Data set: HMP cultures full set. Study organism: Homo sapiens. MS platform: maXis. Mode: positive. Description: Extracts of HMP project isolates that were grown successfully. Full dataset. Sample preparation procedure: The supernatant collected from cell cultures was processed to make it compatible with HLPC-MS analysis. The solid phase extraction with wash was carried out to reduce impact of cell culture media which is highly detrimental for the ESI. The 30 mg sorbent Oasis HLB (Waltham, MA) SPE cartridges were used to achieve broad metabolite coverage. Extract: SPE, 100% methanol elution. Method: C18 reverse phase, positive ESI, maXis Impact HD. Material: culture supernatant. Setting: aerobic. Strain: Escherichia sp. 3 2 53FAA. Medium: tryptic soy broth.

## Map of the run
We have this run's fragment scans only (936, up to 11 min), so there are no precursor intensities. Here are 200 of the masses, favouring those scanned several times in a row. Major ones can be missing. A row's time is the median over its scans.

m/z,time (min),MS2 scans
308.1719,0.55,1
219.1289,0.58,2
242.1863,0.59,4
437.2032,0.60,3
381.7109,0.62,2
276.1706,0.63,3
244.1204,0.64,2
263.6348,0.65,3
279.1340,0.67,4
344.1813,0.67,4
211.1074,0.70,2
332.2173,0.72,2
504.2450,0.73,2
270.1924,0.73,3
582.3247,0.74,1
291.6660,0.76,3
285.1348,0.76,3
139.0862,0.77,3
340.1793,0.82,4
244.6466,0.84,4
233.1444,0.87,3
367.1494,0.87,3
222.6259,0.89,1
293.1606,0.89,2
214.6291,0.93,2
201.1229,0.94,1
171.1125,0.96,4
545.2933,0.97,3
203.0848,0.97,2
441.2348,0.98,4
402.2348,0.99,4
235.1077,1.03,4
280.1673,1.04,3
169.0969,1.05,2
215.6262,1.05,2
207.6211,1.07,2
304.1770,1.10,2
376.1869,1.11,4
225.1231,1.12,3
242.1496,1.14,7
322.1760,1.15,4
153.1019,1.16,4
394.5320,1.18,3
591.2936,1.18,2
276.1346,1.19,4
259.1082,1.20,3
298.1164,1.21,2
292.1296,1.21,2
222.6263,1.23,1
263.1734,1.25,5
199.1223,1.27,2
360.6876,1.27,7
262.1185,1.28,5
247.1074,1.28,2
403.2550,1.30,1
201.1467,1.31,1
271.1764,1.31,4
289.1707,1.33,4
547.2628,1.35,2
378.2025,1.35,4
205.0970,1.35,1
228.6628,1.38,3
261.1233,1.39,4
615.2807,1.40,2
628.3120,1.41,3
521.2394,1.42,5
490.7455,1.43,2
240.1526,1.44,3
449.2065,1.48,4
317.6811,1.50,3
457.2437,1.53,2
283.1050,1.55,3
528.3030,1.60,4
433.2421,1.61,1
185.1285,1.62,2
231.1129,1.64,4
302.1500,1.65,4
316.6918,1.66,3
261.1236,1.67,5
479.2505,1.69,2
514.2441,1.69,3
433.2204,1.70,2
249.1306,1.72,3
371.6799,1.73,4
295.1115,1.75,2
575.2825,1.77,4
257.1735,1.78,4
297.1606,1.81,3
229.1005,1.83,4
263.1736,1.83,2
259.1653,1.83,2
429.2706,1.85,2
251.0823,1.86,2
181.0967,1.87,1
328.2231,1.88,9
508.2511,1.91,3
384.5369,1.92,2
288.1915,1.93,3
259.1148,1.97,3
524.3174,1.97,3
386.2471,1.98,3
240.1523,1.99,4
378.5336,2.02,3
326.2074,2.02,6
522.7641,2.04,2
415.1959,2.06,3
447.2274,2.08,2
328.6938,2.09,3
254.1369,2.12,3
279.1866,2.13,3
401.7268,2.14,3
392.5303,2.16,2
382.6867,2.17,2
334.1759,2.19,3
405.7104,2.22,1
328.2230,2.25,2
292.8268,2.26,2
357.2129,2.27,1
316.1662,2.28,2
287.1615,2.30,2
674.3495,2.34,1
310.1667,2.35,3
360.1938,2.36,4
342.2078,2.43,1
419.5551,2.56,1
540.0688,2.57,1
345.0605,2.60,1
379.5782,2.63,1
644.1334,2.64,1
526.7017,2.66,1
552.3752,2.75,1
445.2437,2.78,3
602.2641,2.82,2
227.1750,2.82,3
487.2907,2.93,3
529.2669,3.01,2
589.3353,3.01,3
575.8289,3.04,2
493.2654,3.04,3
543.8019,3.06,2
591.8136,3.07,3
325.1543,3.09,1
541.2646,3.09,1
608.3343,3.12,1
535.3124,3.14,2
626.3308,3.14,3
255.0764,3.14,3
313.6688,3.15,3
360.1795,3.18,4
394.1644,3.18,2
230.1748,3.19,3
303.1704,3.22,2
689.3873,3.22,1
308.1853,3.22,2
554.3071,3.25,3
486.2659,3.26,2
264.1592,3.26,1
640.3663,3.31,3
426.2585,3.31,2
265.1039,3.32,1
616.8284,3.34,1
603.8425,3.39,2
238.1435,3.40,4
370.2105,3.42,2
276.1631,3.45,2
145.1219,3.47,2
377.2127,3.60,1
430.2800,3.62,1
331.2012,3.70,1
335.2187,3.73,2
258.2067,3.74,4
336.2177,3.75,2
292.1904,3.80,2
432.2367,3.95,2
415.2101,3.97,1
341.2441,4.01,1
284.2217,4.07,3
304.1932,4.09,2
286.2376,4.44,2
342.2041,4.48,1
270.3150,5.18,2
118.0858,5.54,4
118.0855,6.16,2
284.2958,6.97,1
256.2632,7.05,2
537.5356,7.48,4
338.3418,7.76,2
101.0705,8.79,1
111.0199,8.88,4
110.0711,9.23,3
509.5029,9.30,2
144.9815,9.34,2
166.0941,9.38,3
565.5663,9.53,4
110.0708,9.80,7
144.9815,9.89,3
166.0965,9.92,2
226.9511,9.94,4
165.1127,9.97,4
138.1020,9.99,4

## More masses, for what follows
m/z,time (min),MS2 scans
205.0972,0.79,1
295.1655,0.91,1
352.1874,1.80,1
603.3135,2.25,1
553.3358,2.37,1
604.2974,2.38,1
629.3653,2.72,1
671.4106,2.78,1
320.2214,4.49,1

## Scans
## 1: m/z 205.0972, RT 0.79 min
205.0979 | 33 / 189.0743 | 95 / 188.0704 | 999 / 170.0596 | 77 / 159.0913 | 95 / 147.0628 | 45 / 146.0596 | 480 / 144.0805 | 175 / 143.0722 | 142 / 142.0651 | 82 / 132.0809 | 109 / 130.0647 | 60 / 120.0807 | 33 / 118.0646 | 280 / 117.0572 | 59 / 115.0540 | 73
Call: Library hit: Tryptophan; C11H12N2O2; [M+H]+; c1ccc2[nH]cc(CC(N)C(=O)O)c2c1. Class: Indoles and derivatives.

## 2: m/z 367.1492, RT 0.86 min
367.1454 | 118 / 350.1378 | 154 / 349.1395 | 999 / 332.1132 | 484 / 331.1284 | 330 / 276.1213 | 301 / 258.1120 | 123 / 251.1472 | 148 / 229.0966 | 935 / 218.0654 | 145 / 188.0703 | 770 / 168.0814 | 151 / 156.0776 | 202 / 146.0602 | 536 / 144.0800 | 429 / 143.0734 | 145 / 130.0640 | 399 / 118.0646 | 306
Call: Neutral losses: H2O to 349.1395, H2O + NH3 to 332.1132, 2 H2O to 331.1284. [M+H]+ of C17H22N2O7; probably 1-beta-D-Glucopyranosyl-L-tryptophan, NC(Cc1cn(C2OC(CO)C(O)C(O)C2O)c2ccccc12)C(=O)O or a near isomer.

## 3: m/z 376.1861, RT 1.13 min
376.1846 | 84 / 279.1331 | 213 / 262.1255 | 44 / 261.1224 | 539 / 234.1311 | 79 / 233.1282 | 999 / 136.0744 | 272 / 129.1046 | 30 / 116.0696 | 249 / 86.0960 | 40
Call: [M+H]+ of C19H25N3O5; probably Pro-Tyr-Pro, O=C(NC(Cc1ccc(O)cc1)C(=O)N1CCCC1C(=O)O)C1CCCN1 or a near isomer.

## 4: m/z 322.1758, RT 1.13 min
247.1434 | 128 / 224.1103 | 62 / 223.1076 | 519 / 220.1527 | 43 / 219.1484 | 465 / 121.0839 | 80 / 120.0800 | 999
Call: Neutral losses: C2H5NO2 to 247.1434. [M+H]+ of C16H23N3O4; probably Val-Phe-Gly, CC(C)C(N)C(=O)NC(Cc1ccccc1)C(=O)NCC(=O)O or a near isomer. Likely class: Polypeptides.

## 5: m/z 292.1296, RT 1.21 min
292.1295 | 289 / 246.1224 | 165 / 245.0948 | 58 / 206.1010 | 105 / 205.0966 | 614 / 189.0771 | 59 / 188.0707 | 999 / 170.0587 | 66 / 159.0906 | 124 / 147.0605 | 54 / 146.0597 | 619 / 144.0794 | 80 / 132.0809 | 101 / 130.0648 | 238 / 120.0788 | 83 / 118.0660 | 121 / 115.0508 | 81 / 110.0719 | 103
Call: Neutral losses: CH2O2 to 246.1224. [M+H]+ of C14H17N3O4; probably NC(CO)C(=O)NC(Cc1c[nH]c2ccccc12)C(=O)O or a near isomer. Likely class: Carboxylic acids and derivatives.

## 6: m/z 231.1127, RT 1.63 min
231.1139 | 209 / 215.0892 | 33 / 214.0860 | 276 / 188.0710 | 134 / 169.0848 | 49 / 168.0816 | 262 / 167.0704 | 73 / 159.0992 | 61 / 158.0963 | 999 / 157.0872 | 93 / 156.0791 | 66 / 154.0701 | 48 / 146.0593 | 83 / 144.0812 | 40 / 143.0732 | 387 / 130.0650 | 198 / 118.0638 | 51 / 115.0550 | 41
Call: Putatively Tetrahydroharman-3-carboxylic acid (C13H14N2O2, [M+H]+): CC1NC(C(=O)O)Cc2c1[nH]c1ccccc21. (Alkaloids and derivatives / Harmala alkaloids)

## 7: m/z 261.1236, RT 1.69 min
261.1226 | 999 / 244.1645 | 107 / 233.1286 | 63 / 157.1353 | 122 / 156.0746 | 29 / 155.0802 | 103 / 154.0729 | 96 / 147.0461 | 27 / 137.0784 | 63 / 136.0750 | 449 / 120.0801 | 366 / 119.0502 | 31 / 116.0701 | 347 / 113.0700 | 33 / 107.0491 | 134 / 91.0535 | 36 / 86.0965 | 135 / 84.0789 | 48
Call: Neutral losses: CO to 233.1286. [M+H]+ of C14H16N2O3; probably cyclo(tyrosyl-prolyl), O=C1NC(Cc2ccc(O)cc2)C(=O)N2CCCC12 or a near isomer. Likely class: Carboxylic acids and derivatives.

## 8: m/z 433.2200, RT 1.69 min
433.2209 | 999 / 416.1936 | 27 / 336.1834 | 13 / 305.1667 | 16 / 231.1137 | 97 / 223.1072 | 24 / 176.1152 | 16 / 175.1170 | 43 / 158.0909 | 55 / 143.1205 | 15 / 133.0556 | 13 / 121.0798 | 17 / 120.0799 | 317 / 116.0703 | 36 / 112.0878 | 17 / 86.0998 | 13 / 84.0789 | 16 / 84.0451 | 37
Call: Tentatively PyroGlu-Phe-Arg, NC(N)=NCCCC(NC(=O)C(Cc1ccccc1)NC(=O)C1CCC(=O)N1)C(=O)O or a related isomer (C20H28N6O5, [M+H]+). A better scan would help confirm this.

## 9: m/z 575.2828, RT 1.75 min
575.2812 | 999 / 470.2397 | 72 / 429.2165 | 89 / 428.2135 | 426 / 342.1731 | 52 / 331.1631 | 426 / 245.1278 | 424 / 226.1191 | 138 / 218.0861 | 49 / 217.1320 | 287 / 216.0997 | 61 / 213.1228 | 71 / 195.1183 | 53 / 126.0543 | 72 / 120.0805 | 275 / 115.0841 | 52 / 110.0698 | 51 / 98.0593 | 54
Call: [M+H]+ of C27H38N6O8; probably NC(=O)CCC(NC(=O)C1CCCN1C(=O)C1CCCN1C(=O)C(N)Cc1ccccc1)C(=O)NC(CO)C(=O)O or a near isomer. Likely class: Polypeptides.

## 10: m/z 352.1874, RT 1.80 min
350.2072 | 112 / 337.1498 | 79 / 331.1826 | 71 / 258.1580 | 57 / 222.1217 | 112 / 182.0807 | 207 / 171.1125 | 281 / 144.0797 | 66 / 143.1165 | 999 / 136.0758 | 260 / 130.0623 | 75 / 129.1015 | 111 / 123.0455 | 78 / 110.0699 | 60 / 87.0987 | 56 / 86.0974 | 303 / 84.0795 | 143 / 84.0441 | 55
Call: Tentatively Gly-Leu-Tyr, CC(C)CC(NC(=O)CN)C(=O)NC(Cc1ccc(O)cc1)C(=O)O or a related isomer (C17H25N3O5, [M+H]+).
Chance of each structure for C17H25N3O5 [M+H]+: Gly-Leu-Tyr, CC(C)CC(NC(=O)CN)C(=O)NC(Cc1ccc(O)cc1)C(=O)O 0.29 | Gly-Ile-Tyr, CCC(C)C(NC(=O)CN)C(=O)NC(Cc1ccc(O)cc1)C(=O)O 0.16 | not listed 0.55

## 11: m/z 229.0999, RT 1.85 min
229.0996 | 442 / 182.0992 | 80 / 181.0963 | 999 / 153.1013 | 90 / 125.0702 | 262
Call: Neutral losses: CH4S to 181.0963. Tentatively cyclo(methionylpropyl), CSCCC1NC(=O)C2CCCN2C1=O or a related isomer (C10H16N2O2S, [M+H]+).

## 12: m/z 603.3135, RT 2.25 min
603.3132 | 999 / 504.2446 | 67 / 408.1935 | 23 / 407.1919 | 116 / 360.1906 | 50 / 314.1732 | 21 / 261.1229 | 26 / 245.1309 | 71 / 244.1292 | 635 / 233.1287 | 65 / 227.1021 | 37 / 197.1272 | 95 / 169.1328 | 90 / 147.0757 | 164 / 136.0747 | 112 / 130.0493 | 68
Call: [M+H]+ of C29H42N6O8; probably CC(C)C(N)C(=O)N1CCCC1C(=O)NC(Cc1ccc(O)cc1)C(=O)N1CCCC1C(=O)NC(CCC(N)=O)C(=O)O or a near isomer. Likely class: Polypeptides.

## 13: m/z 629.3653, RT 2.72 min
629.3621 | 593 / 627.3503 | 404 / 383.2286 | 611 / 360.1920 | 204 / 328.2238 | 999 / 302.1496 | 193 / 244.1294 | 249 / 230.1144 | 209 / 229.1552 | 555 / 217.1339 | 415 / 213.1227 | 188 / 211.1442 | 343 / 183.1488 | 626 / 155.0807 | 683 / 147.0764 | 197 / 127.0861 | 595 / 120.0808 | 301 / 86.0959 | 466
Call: Tentatively CCC(C)C(NC(=O)C1CCCN1C(=O)C(Cc1ccccc1)NC(=O)C1CCCN1C(=O)CN)C(=O)NC(C(=O)O)C(C)C or a related isomer (C32H48N6O7, [M+H]+). Likely class: Polypeptides.
Chance of each structure for C32H48N6O7 [M+H]+: CCC(C)C(NC(=O)C1CCCN1C(=O)C(Cc1ccccc1)NC(=O)C1CCCN1C(=O)CN)C(=O)NC(C(=O)O)C(C)C 0.28 | CC(C)CC(NC(=O)C1CCCN1C(=O)C(Cc1ccccc1)NC(=O)C1CCCN1C(=O)CN)C(=O)NC(C(=O)O)C(C)C (in silico) 0.05 | not listed 0.67

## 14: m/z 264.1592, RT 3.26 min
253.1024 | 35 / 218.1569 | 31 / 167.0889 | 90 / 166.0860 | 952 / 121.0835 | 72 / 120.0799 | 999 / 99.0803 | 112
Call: Phe-C6:0, C15H21NO3, [M+H]+, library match (level 2). SMILES CCCCCC(=O)NC(Cc1ccccc1)C(=O)O

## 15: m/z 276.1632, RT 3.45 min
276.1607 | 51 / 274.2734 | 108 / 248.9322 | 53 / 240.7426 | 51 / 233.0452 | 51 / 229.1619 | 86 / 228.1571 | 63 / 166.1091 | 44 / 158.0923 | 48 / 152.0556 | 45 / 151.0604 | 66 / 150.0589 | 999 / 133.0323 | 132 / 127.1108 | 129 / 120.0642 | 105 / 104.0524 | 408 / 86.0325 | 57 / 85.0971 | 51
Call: Likely Met-C8:0, CCCCCCCC(=O)NC(CCSC)C(=O)O (C13H25NO3S, [M+H]+). Likely class: Carboxylic acids and derivatives.
Chance of each structure for C13H25NO3S [M+H]+: Met-C8:0, CCCCCCCC(=O)NC(CCSC)C(=O)O 0.74 | not listed 0.26

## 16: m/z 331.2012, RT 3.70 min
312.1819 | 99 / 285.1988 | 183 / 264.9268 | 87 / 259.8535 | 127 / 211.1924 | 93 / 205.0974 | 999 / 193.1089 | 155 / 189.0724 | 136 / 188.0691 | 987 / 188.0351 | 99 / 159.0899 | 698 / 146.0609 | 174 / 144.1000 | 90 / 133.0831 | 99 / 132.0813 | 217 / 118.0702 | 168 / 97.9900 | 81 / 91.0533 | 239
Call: [M+H]+ of C19H26N2O3; probably Trp-C8:0, CCCCCCCC(=O)NC(Cc1c[nH]c2ccccc12)C(=O)O or a near isomer. Likely class: Carboxylic acids and derivatives.
Chance of each structure for C19H26N2O3 [M+H]+: Trp-C8:0, CCCCCCCC(=O)NC(Cc1c[nH]c2ccccc12)C(=O)O 0.43 | not listed 0.57

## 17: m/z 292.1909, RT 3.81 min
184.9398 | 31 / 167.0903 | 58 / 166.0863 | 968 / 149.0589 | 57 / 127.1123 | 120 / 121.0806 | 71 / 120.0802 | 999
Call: Level 2: Phe-C8:0 | C17H25NO3 | [M+H]+ | CCCCCCCC(=O)NC(Cc1ccccc1)C(=O)O No standard was run, so an isomer is possible.

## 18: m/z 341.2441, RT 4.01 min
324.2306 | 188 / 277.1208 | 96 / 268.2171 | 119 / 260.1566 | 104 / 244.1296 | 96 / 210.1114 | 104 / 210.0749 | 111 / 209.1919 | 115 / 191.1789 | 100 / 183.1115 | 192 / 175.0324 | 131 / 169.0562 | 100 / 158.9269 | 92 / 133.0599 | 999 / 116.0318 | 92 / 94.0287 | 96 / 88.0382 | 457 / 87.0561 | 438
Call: Likely the lipid FA 14:1 amide of asparagine (C18H32N2O4, [M+H]+).

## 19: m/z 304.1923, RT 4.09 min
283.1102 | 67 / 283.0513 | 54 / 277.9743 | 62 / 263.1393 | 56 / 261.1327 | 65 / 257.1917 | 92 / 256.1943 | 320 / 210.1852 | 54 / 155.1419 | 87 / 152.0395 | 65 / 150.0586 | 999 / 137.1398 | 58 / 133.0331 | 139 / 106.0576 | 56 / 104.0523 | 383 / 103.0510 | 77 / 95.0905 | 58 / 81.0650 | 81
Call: [M+H]+ of C15H29NO3S; probably 2-(decanoylamino)-4-methylsulfanylbutanoic acid, CCCCCCCCCC(=O)NC(CCSC)C(=O)O or a near isomer. Likely class: Carboxylic acids and derivatives. A better scan would help confirm this.
Chance of each structure for C15H29NO3S [M+H]+: 2-(decanoylamino)-4-methylsulfanylbutanoic acid, CCCCCCCCCC(=O)NC(CCSC)C(=O)O 0.47 | not listed 0.53

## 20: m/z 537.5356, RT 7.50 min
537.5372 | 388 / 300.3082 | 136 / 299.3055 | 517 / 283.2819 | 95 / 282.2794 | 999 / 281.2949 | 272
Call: Tentatively N-[2-(hexadecanoylamino)ethyl]hexadecanamide, CCCCCCCCCCCCCCCC(=O)NCCNC(=O)CCCCCCCCCCCCCCC or a related isomer (C34H68N2O2, [M+H]+). Likely class: Fatty Acyls.

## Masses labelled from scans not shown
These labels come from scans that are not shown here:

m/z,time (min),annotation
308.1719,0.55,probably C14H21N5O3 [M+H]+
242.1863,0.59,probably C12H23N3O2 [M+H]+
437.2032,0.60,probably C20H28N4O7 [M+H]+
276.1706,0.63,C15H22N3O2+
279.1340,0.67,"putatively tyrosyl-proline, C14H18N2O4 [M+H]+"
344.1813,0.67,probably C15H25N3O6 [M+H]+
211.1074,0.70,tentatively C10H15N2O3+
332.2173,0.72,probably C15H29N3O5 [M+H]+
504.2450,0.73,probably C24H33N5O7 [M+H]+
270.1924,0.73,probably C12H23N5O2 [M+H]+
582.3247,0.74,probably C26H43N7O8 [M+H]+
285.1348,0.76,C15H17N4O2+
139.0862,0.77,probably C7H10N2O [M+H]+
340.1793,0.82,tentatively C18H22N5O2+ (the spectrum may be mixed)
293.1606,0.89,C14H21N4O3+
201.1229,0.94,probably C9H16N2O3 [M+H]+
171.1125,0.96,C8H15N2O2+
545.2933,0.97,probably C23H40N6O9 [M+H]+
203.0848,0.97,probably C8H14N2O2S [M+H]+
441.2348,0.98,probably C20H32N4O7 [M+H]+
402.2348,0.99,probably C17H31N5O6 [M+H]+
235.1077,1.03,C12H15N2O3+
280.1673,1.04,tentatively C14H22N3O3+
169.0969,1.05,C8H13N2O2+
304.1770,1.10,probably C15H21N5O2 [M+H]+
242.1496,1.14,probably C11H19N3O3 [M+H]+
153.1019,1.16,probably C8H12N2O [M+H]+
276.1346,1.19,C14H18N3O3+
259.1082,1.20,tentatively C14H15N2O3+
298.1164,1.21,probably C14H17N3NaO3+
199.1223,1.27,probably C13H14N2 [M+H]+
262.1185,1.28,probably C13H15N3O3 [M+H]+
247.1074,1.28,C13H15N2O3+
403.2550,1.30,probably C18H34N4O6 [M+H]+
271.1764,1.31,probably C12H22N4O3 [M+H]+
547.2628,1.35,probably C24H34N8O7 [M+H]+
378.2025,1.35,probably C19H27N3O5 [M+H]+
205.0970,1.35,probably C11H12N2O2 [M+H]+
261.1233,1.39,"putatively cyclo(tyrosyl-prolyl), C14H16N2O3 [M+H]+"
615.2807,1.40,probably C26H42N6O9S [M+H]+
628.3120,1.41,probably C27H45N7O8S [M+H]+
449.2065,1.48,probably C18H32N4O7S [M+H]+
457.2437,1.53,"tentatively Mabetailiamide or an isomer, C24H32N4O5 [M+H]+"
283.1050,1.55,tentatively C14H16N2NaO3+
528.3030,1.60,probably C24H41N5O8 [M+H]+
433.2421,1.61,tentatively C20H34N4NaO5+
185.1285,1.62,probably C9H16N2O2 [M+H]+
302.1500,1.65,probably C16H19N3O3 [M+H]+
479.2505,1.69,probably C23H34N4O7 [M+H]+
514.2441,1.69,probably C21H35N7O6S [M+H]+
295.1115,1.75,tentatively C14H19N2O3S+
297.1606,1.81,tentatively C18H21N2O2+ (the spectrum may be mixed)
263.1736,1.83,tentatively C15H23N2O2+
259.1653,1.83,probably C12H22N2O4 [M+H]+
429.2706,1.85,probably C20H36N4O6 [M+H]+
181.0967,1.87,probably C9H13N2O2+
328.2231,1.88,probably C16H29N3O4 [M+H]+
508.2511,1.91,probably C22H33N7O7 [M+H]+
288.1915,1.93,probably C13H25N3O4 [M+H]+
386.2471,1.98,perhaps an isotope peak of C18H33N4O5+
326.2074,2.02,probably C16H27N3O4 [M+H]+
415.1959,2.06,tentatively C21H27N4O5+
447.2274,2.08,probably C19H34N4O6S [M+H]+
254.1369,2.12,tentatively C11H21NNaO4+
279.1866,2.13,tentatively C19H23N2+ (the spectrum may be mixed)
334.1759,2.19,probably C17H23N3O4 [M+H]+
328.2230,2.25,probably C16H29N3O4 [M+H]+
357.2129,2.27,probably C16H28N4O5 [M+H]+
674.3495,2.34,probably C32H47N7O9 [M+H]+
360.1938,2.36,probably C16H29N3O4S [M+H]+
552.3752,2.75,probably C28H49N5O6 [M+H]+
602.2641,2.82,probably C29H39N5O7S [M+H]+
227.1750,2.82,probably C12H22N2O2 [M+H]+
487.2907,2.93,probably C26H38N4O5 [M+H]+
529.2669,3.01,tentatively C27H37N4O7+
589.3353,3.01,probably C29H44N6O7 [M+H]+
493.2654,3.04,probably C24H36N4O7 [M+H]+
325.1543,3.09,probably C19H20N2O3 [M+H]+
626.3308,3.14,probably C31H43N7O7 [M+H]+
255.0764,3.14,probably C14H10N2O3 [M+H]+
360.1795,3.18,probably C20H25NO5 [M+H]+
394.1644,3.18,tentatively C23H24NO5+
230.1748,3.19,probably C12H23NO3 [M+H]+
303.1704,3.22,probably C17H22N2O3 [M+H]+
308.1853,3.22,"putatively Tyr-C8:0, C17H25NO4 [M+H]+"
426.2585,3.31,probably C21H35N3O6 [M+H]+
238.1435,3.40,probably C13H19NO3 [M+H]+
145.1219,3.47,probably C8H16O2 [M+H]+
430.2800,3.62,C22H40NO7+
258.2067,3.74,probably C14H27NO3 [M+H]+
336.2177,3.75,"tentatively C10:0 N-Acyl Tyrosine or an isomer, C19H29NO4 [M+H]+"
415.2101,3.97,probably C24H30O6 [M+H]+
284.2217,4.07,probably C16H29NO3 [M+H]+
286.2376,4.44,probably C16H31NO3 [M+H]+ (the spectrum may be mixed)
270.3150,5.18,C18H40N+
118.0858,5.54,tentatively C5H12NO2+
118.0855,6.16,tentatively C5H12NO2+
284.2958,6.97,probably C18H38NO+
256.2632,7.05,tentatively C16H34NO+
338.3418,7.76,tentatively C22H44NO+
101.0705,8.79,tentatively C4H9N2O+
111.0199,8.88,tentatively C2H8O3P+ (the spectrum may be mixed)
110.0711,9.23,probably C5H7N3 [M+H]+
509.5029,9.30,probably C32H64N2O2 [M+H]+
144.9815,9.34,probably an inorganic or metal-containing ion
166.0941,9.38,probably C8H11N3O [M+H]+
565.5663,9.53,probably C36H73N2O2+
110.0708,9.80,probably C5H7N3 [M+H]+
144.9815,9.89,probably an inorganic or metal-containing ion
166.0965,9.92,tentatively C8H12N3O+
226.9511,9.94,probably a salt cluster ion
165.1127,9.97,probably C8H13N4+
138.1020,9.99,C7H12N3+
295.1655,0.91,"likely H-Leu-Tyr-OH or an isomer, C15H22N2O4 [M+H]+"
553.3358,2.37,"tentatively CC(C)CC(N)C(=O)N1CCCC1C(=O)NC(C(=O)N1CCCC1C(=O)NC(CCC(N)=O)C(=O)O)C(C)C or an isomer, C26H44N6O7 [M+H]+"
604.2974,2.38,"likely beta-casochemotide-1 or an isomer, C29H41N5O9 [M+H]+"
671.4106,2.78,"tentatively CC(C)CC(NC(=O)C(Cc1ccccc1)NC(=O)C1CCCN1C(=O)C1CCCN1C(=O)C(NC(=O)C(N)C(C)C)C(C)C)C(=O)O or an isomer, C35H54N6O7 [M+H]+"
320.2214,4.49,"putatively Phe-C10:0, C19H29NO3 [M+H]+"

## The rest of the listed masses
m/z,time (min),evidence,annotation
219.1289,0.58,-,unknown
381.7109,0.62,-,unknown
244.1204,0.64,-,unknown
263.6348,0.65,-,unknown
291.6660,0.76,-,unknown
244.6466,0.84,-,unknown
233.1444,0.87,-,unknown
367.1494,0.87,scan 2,"likely 1-beta-D-Glucopyranosyl-L-tryptophan or an isomer, C17H22N2O7 [M+H]+"
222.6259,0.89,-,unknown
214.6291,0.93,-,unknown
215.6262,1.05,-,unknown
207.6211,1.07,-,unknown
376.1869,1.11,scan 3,"likely Pro-Tyr-Pro or an isomer, C19H25N3O5 [M+H]+"
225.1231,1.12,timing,probably [M+H-NH3]+ of the molecule that gives 242.1496 (C11H19N3O3)
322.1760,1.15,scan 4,"likely Val-Phe-Gly or an isomer, C16H23N3O4 [M+H]+"
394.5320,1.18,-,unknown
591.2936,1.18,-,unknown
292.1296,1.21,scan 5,"likely NC(CO)C(=O)NC(Cc1c[nH]c2ccccc12)C(=O)O or an isomer, C14H17N3O4 [M+H]+"
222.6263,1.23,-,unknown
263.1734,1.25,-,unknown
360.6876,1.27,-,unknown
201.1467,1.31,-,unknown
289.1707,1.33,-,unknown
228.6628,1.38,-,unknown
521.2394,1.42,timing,probably [2M+H]+ of the molecule that gives 261.1233 (putatively cyclo(tyrosyl-prolyl))
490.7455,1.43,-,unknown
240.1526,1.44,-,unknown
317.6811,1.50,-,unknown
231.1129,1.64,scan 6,"putatively Tetrahydroharman-3-carboxylic acid, C13H14N2O2 [M+H]+"
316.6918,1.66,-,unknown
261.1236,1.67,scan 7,"likely cyclo(tyrosyl-prolyl) or an isomer, C14H16N2O3 [M+H]+"
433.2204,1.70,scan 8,"tentatively PyroGlu-Phe-Arg or an isomer, C20H28N6O5 [M+H]+"
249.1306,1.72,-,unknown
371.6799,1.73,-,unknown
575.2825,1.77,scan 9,"likely NC(=O)CCC(NC(=O)C1CCCN1C(=O)C1CCCN1C(=O)C(N)Cc1ccccc1)C(=O)NC(CO)C(=O)O or an isomer, C27H38N6O8 [M+H]+"
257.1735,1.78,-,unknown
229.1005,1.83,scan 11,"tentatively cyclo(methionylpropyl) or an isomer, C10H16N2O2S [M+H]+"
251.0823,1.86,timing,probably [M+Na]+ of the molecule that gives 229.1005 (tentatively cyclo(methionylpropyl) or an isomer)
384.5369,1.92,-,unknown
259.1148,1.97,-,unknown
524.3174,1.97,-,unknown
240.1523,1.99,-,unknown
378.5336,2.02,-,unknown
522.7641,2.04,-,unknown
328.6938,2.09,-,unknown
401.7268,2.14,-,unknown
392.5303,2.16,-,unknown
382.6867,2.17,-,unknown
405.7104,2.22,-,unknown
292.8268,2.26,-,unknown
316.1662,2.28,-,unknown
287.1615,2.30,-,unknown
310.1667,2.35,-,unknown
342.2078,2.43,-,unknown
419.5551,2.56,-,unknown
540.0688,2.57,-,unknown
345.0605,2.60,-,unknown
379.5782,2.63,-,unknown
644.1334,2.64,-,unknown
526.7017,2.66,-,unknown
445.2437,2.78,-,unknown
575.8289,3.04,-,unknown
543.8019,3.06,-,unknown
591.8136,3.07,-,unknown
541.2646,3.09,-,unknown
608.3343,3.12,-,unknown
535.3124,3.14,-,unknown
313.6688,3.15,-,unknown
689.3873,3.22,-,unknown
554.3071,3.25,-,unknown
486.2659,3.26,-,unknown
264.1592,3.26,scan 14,"putatively Phe-C6:0, C15H21NO3 [M+H]+"
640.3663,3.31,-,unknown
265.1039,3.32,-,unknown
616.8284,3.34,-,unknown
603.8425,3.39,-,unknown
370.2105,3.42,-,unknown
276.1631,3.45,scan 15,"likely Met-C8:0, C13H25NO3S [M+H]+"
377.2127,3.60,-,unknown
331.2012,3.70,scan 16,"likely Trp-C8:0 or an isomer, C19H26N2O3 [M+H]+"
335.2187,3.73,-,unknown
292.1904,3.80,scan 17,"putatively Phe-C8:0, C17H25NO3 [M+H]+"
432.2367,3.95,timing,probably [M+NH4]+ of the molecule that gives 415.2101 (C24H30O6)
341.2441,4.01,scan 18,"likely FA 14:1 amide of asparagine, C18H32N2O4 [M+H]+"
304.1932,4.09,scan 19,"likely 2-(decanoylamino)-4-methylsulfanylbutanoic acid or an isomer, C15H29NO3S [M+H]+"
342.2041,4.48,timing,probably [M+Na]+ of the molecule that gives 320.2214 (putatively Phe-C10:0)
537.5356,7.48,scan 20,"tentatively N-[2-(hexadecanoylamino)ethyl]hexadecanamide or an isomer, C34H68N2O2 [M+H]+, usually a lab contaminant"
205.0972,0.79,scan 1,"putatively Tryptophan, C11H12N2O2 [M+H]+"
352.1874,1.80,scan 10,"tentatively Gly-Leu-Tyr or an isomer, C17H25N3O5 [M+H]+"
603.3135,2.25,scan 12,"likely CC(C)C(N)C(=O)N1CCCC1C(=O)NC(Cc1ccc(O)cc1)C(=O)N1CCCC1C(=O)NC(CCC(N)=O)C(=O)O or an isomer, C29H42N6O8 [M+H]+"
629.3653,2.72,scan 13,"tentatively CCC(C)C(NC(=O)C1CCCN1C(=O)C(Cc1ccccc1)NC(=O)C1CCCN1C(=O)CN)C(=O)NC(C(=O)O)C(C)C or an isomer, C32H48N6O7 [M+H]+"

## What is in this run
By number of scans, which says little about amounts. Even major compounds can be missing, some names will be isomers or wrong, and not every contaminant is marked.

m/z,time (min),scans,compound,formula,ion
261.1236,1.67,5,likely cyclo(tyrosyl-prolyl) or an isomer,C14H16N2O3,[M+H]+
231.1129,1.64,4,putatively Tetrahydroharman-3-carboxylic acid,C13H14N2O2,[M+H]+
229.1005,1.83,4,tentatively cyclo(methionylpropyl) or an isomer,C10H16N2O2S,[M+H]+
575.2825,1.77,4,likely NC(=O)CCC(NC(=O)C1CCCN1C(=O)C1CCCN1C(=O)C(N)Cc1ccccc1)C(=O)NC(CO)C(=O)O or an isomer,C27H38N6O8,[M+H]+
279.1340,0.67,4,putatively tyrosyl-proline,C14H18N2O4,[M+H]+
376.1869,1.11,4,likely Pro-Tyr-Pro or an isomer,C19H25N3O5,[M+H]+
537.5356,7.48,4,"tentatively N-[2-(hexadecanoylamino)ethyl]hexadecanamide or an isomer, usually a lab contaminant",C34H68N2O2,[M+H]+
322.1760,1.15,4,likely Val-Phe-Gly or an isomer,C16H23N3O4,[M+H]+
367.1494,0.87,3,likely 1-beta-D-Glucopyranosyl-L-tryptophan or an isomer,C17H22N2O7,[M+H]+
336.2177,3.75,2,tentatively C10:0 N-Acyl Tyrosine or an isomer,C19H29NO4,[M+H]+
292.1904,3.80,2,putatively Phe-C8:0,C17H25NO3,[M+H]+
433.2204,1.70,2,tentatively PyroGlu-Phe-Arg or an isomer,C20H28N6O5,[M+H]+
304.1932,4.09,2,likely 2-(decanoylamino)-4-methylsulfanylbutanoic acid or an isomer,C15H29NO3S,[M+H]+
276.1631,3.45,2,likely Met-C8:0,C13H25NO3S,[M+H]+
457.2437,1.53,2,tentatively Mabetailiamide or an isomer,C24H32N4O5,[M+H]+
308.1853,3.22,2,putatively Tyr-C8:0,C17H25NO4,[M+H]+
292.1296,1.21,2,likely NC(CO)C(=O)NC(Cc1c[nH]c2ccccc12)C(=O)O or an isomer,C14H17N3O4,[M+H]+
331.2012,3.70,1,likely Trp-C8:0 or an isomer,C19H26N2O3,[M+H]+
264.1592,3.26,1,putatively Phe-C6:0,C15H21NO3,[M+H]+
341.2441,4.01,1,likely FA 14:1 amide of asparagine,C18H32N2O4,[M+H]+
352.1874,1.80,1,tentatively Gly-Leu-Tyr or an isomer,C17H25N3O5,[M+H]+
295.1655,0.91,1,likely H-Leu-Tyr-OH or an isomer,C15H22N2O4,[M+H]+
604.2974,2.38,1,likely beta-casochemotide-1 or an isomer,C29H41N5O9,[M+H]+
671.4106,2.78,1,tentatively CC(C)CC(NC(=O)C(Cc1ccccc1)NC(=O)C1CCCN1C(=O)C1CCCN1C(=O)C(NC(=O)C(N)C(C)C)C(C)C)C(=O)O or an isomer,C35H54N6O7,[M+H]+
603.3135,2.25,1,likely CC(C)C(N)C(=O)N1CCCC1C(=O)NC(Cc1ccc(O)cc1)C(=O)N1CCCC1C(=O)NC(CCC(N)=O)C(=O)O or an isomer,C29H42N6O8,[M+H]+
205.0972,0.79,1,putatively Tryptophan,C11H12N2O2,[M+H]+
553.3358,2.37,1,tentatively CC(C)CC(N)C(=O)N1CCCC1C(=O)NC(C(=O)N1CCCC1C(=O)NC(CCC(N)=O)C(=O)O)C(C)C or an isomer,C26H44N6O7,[M+H]+
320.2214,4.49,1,putatively Phe-C10:0,C19H29NO3,[M+H]+
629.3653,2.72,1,tentatively CCC(C)C(NC(=O)C1CCCN1C(=O)C(Cc1ccccc1)NC(=O)C1CCCN1C(=O)CN)C(=O)NC(C(=O)O)C(C)C or an isomer,C32H48N6O7,[M+H]+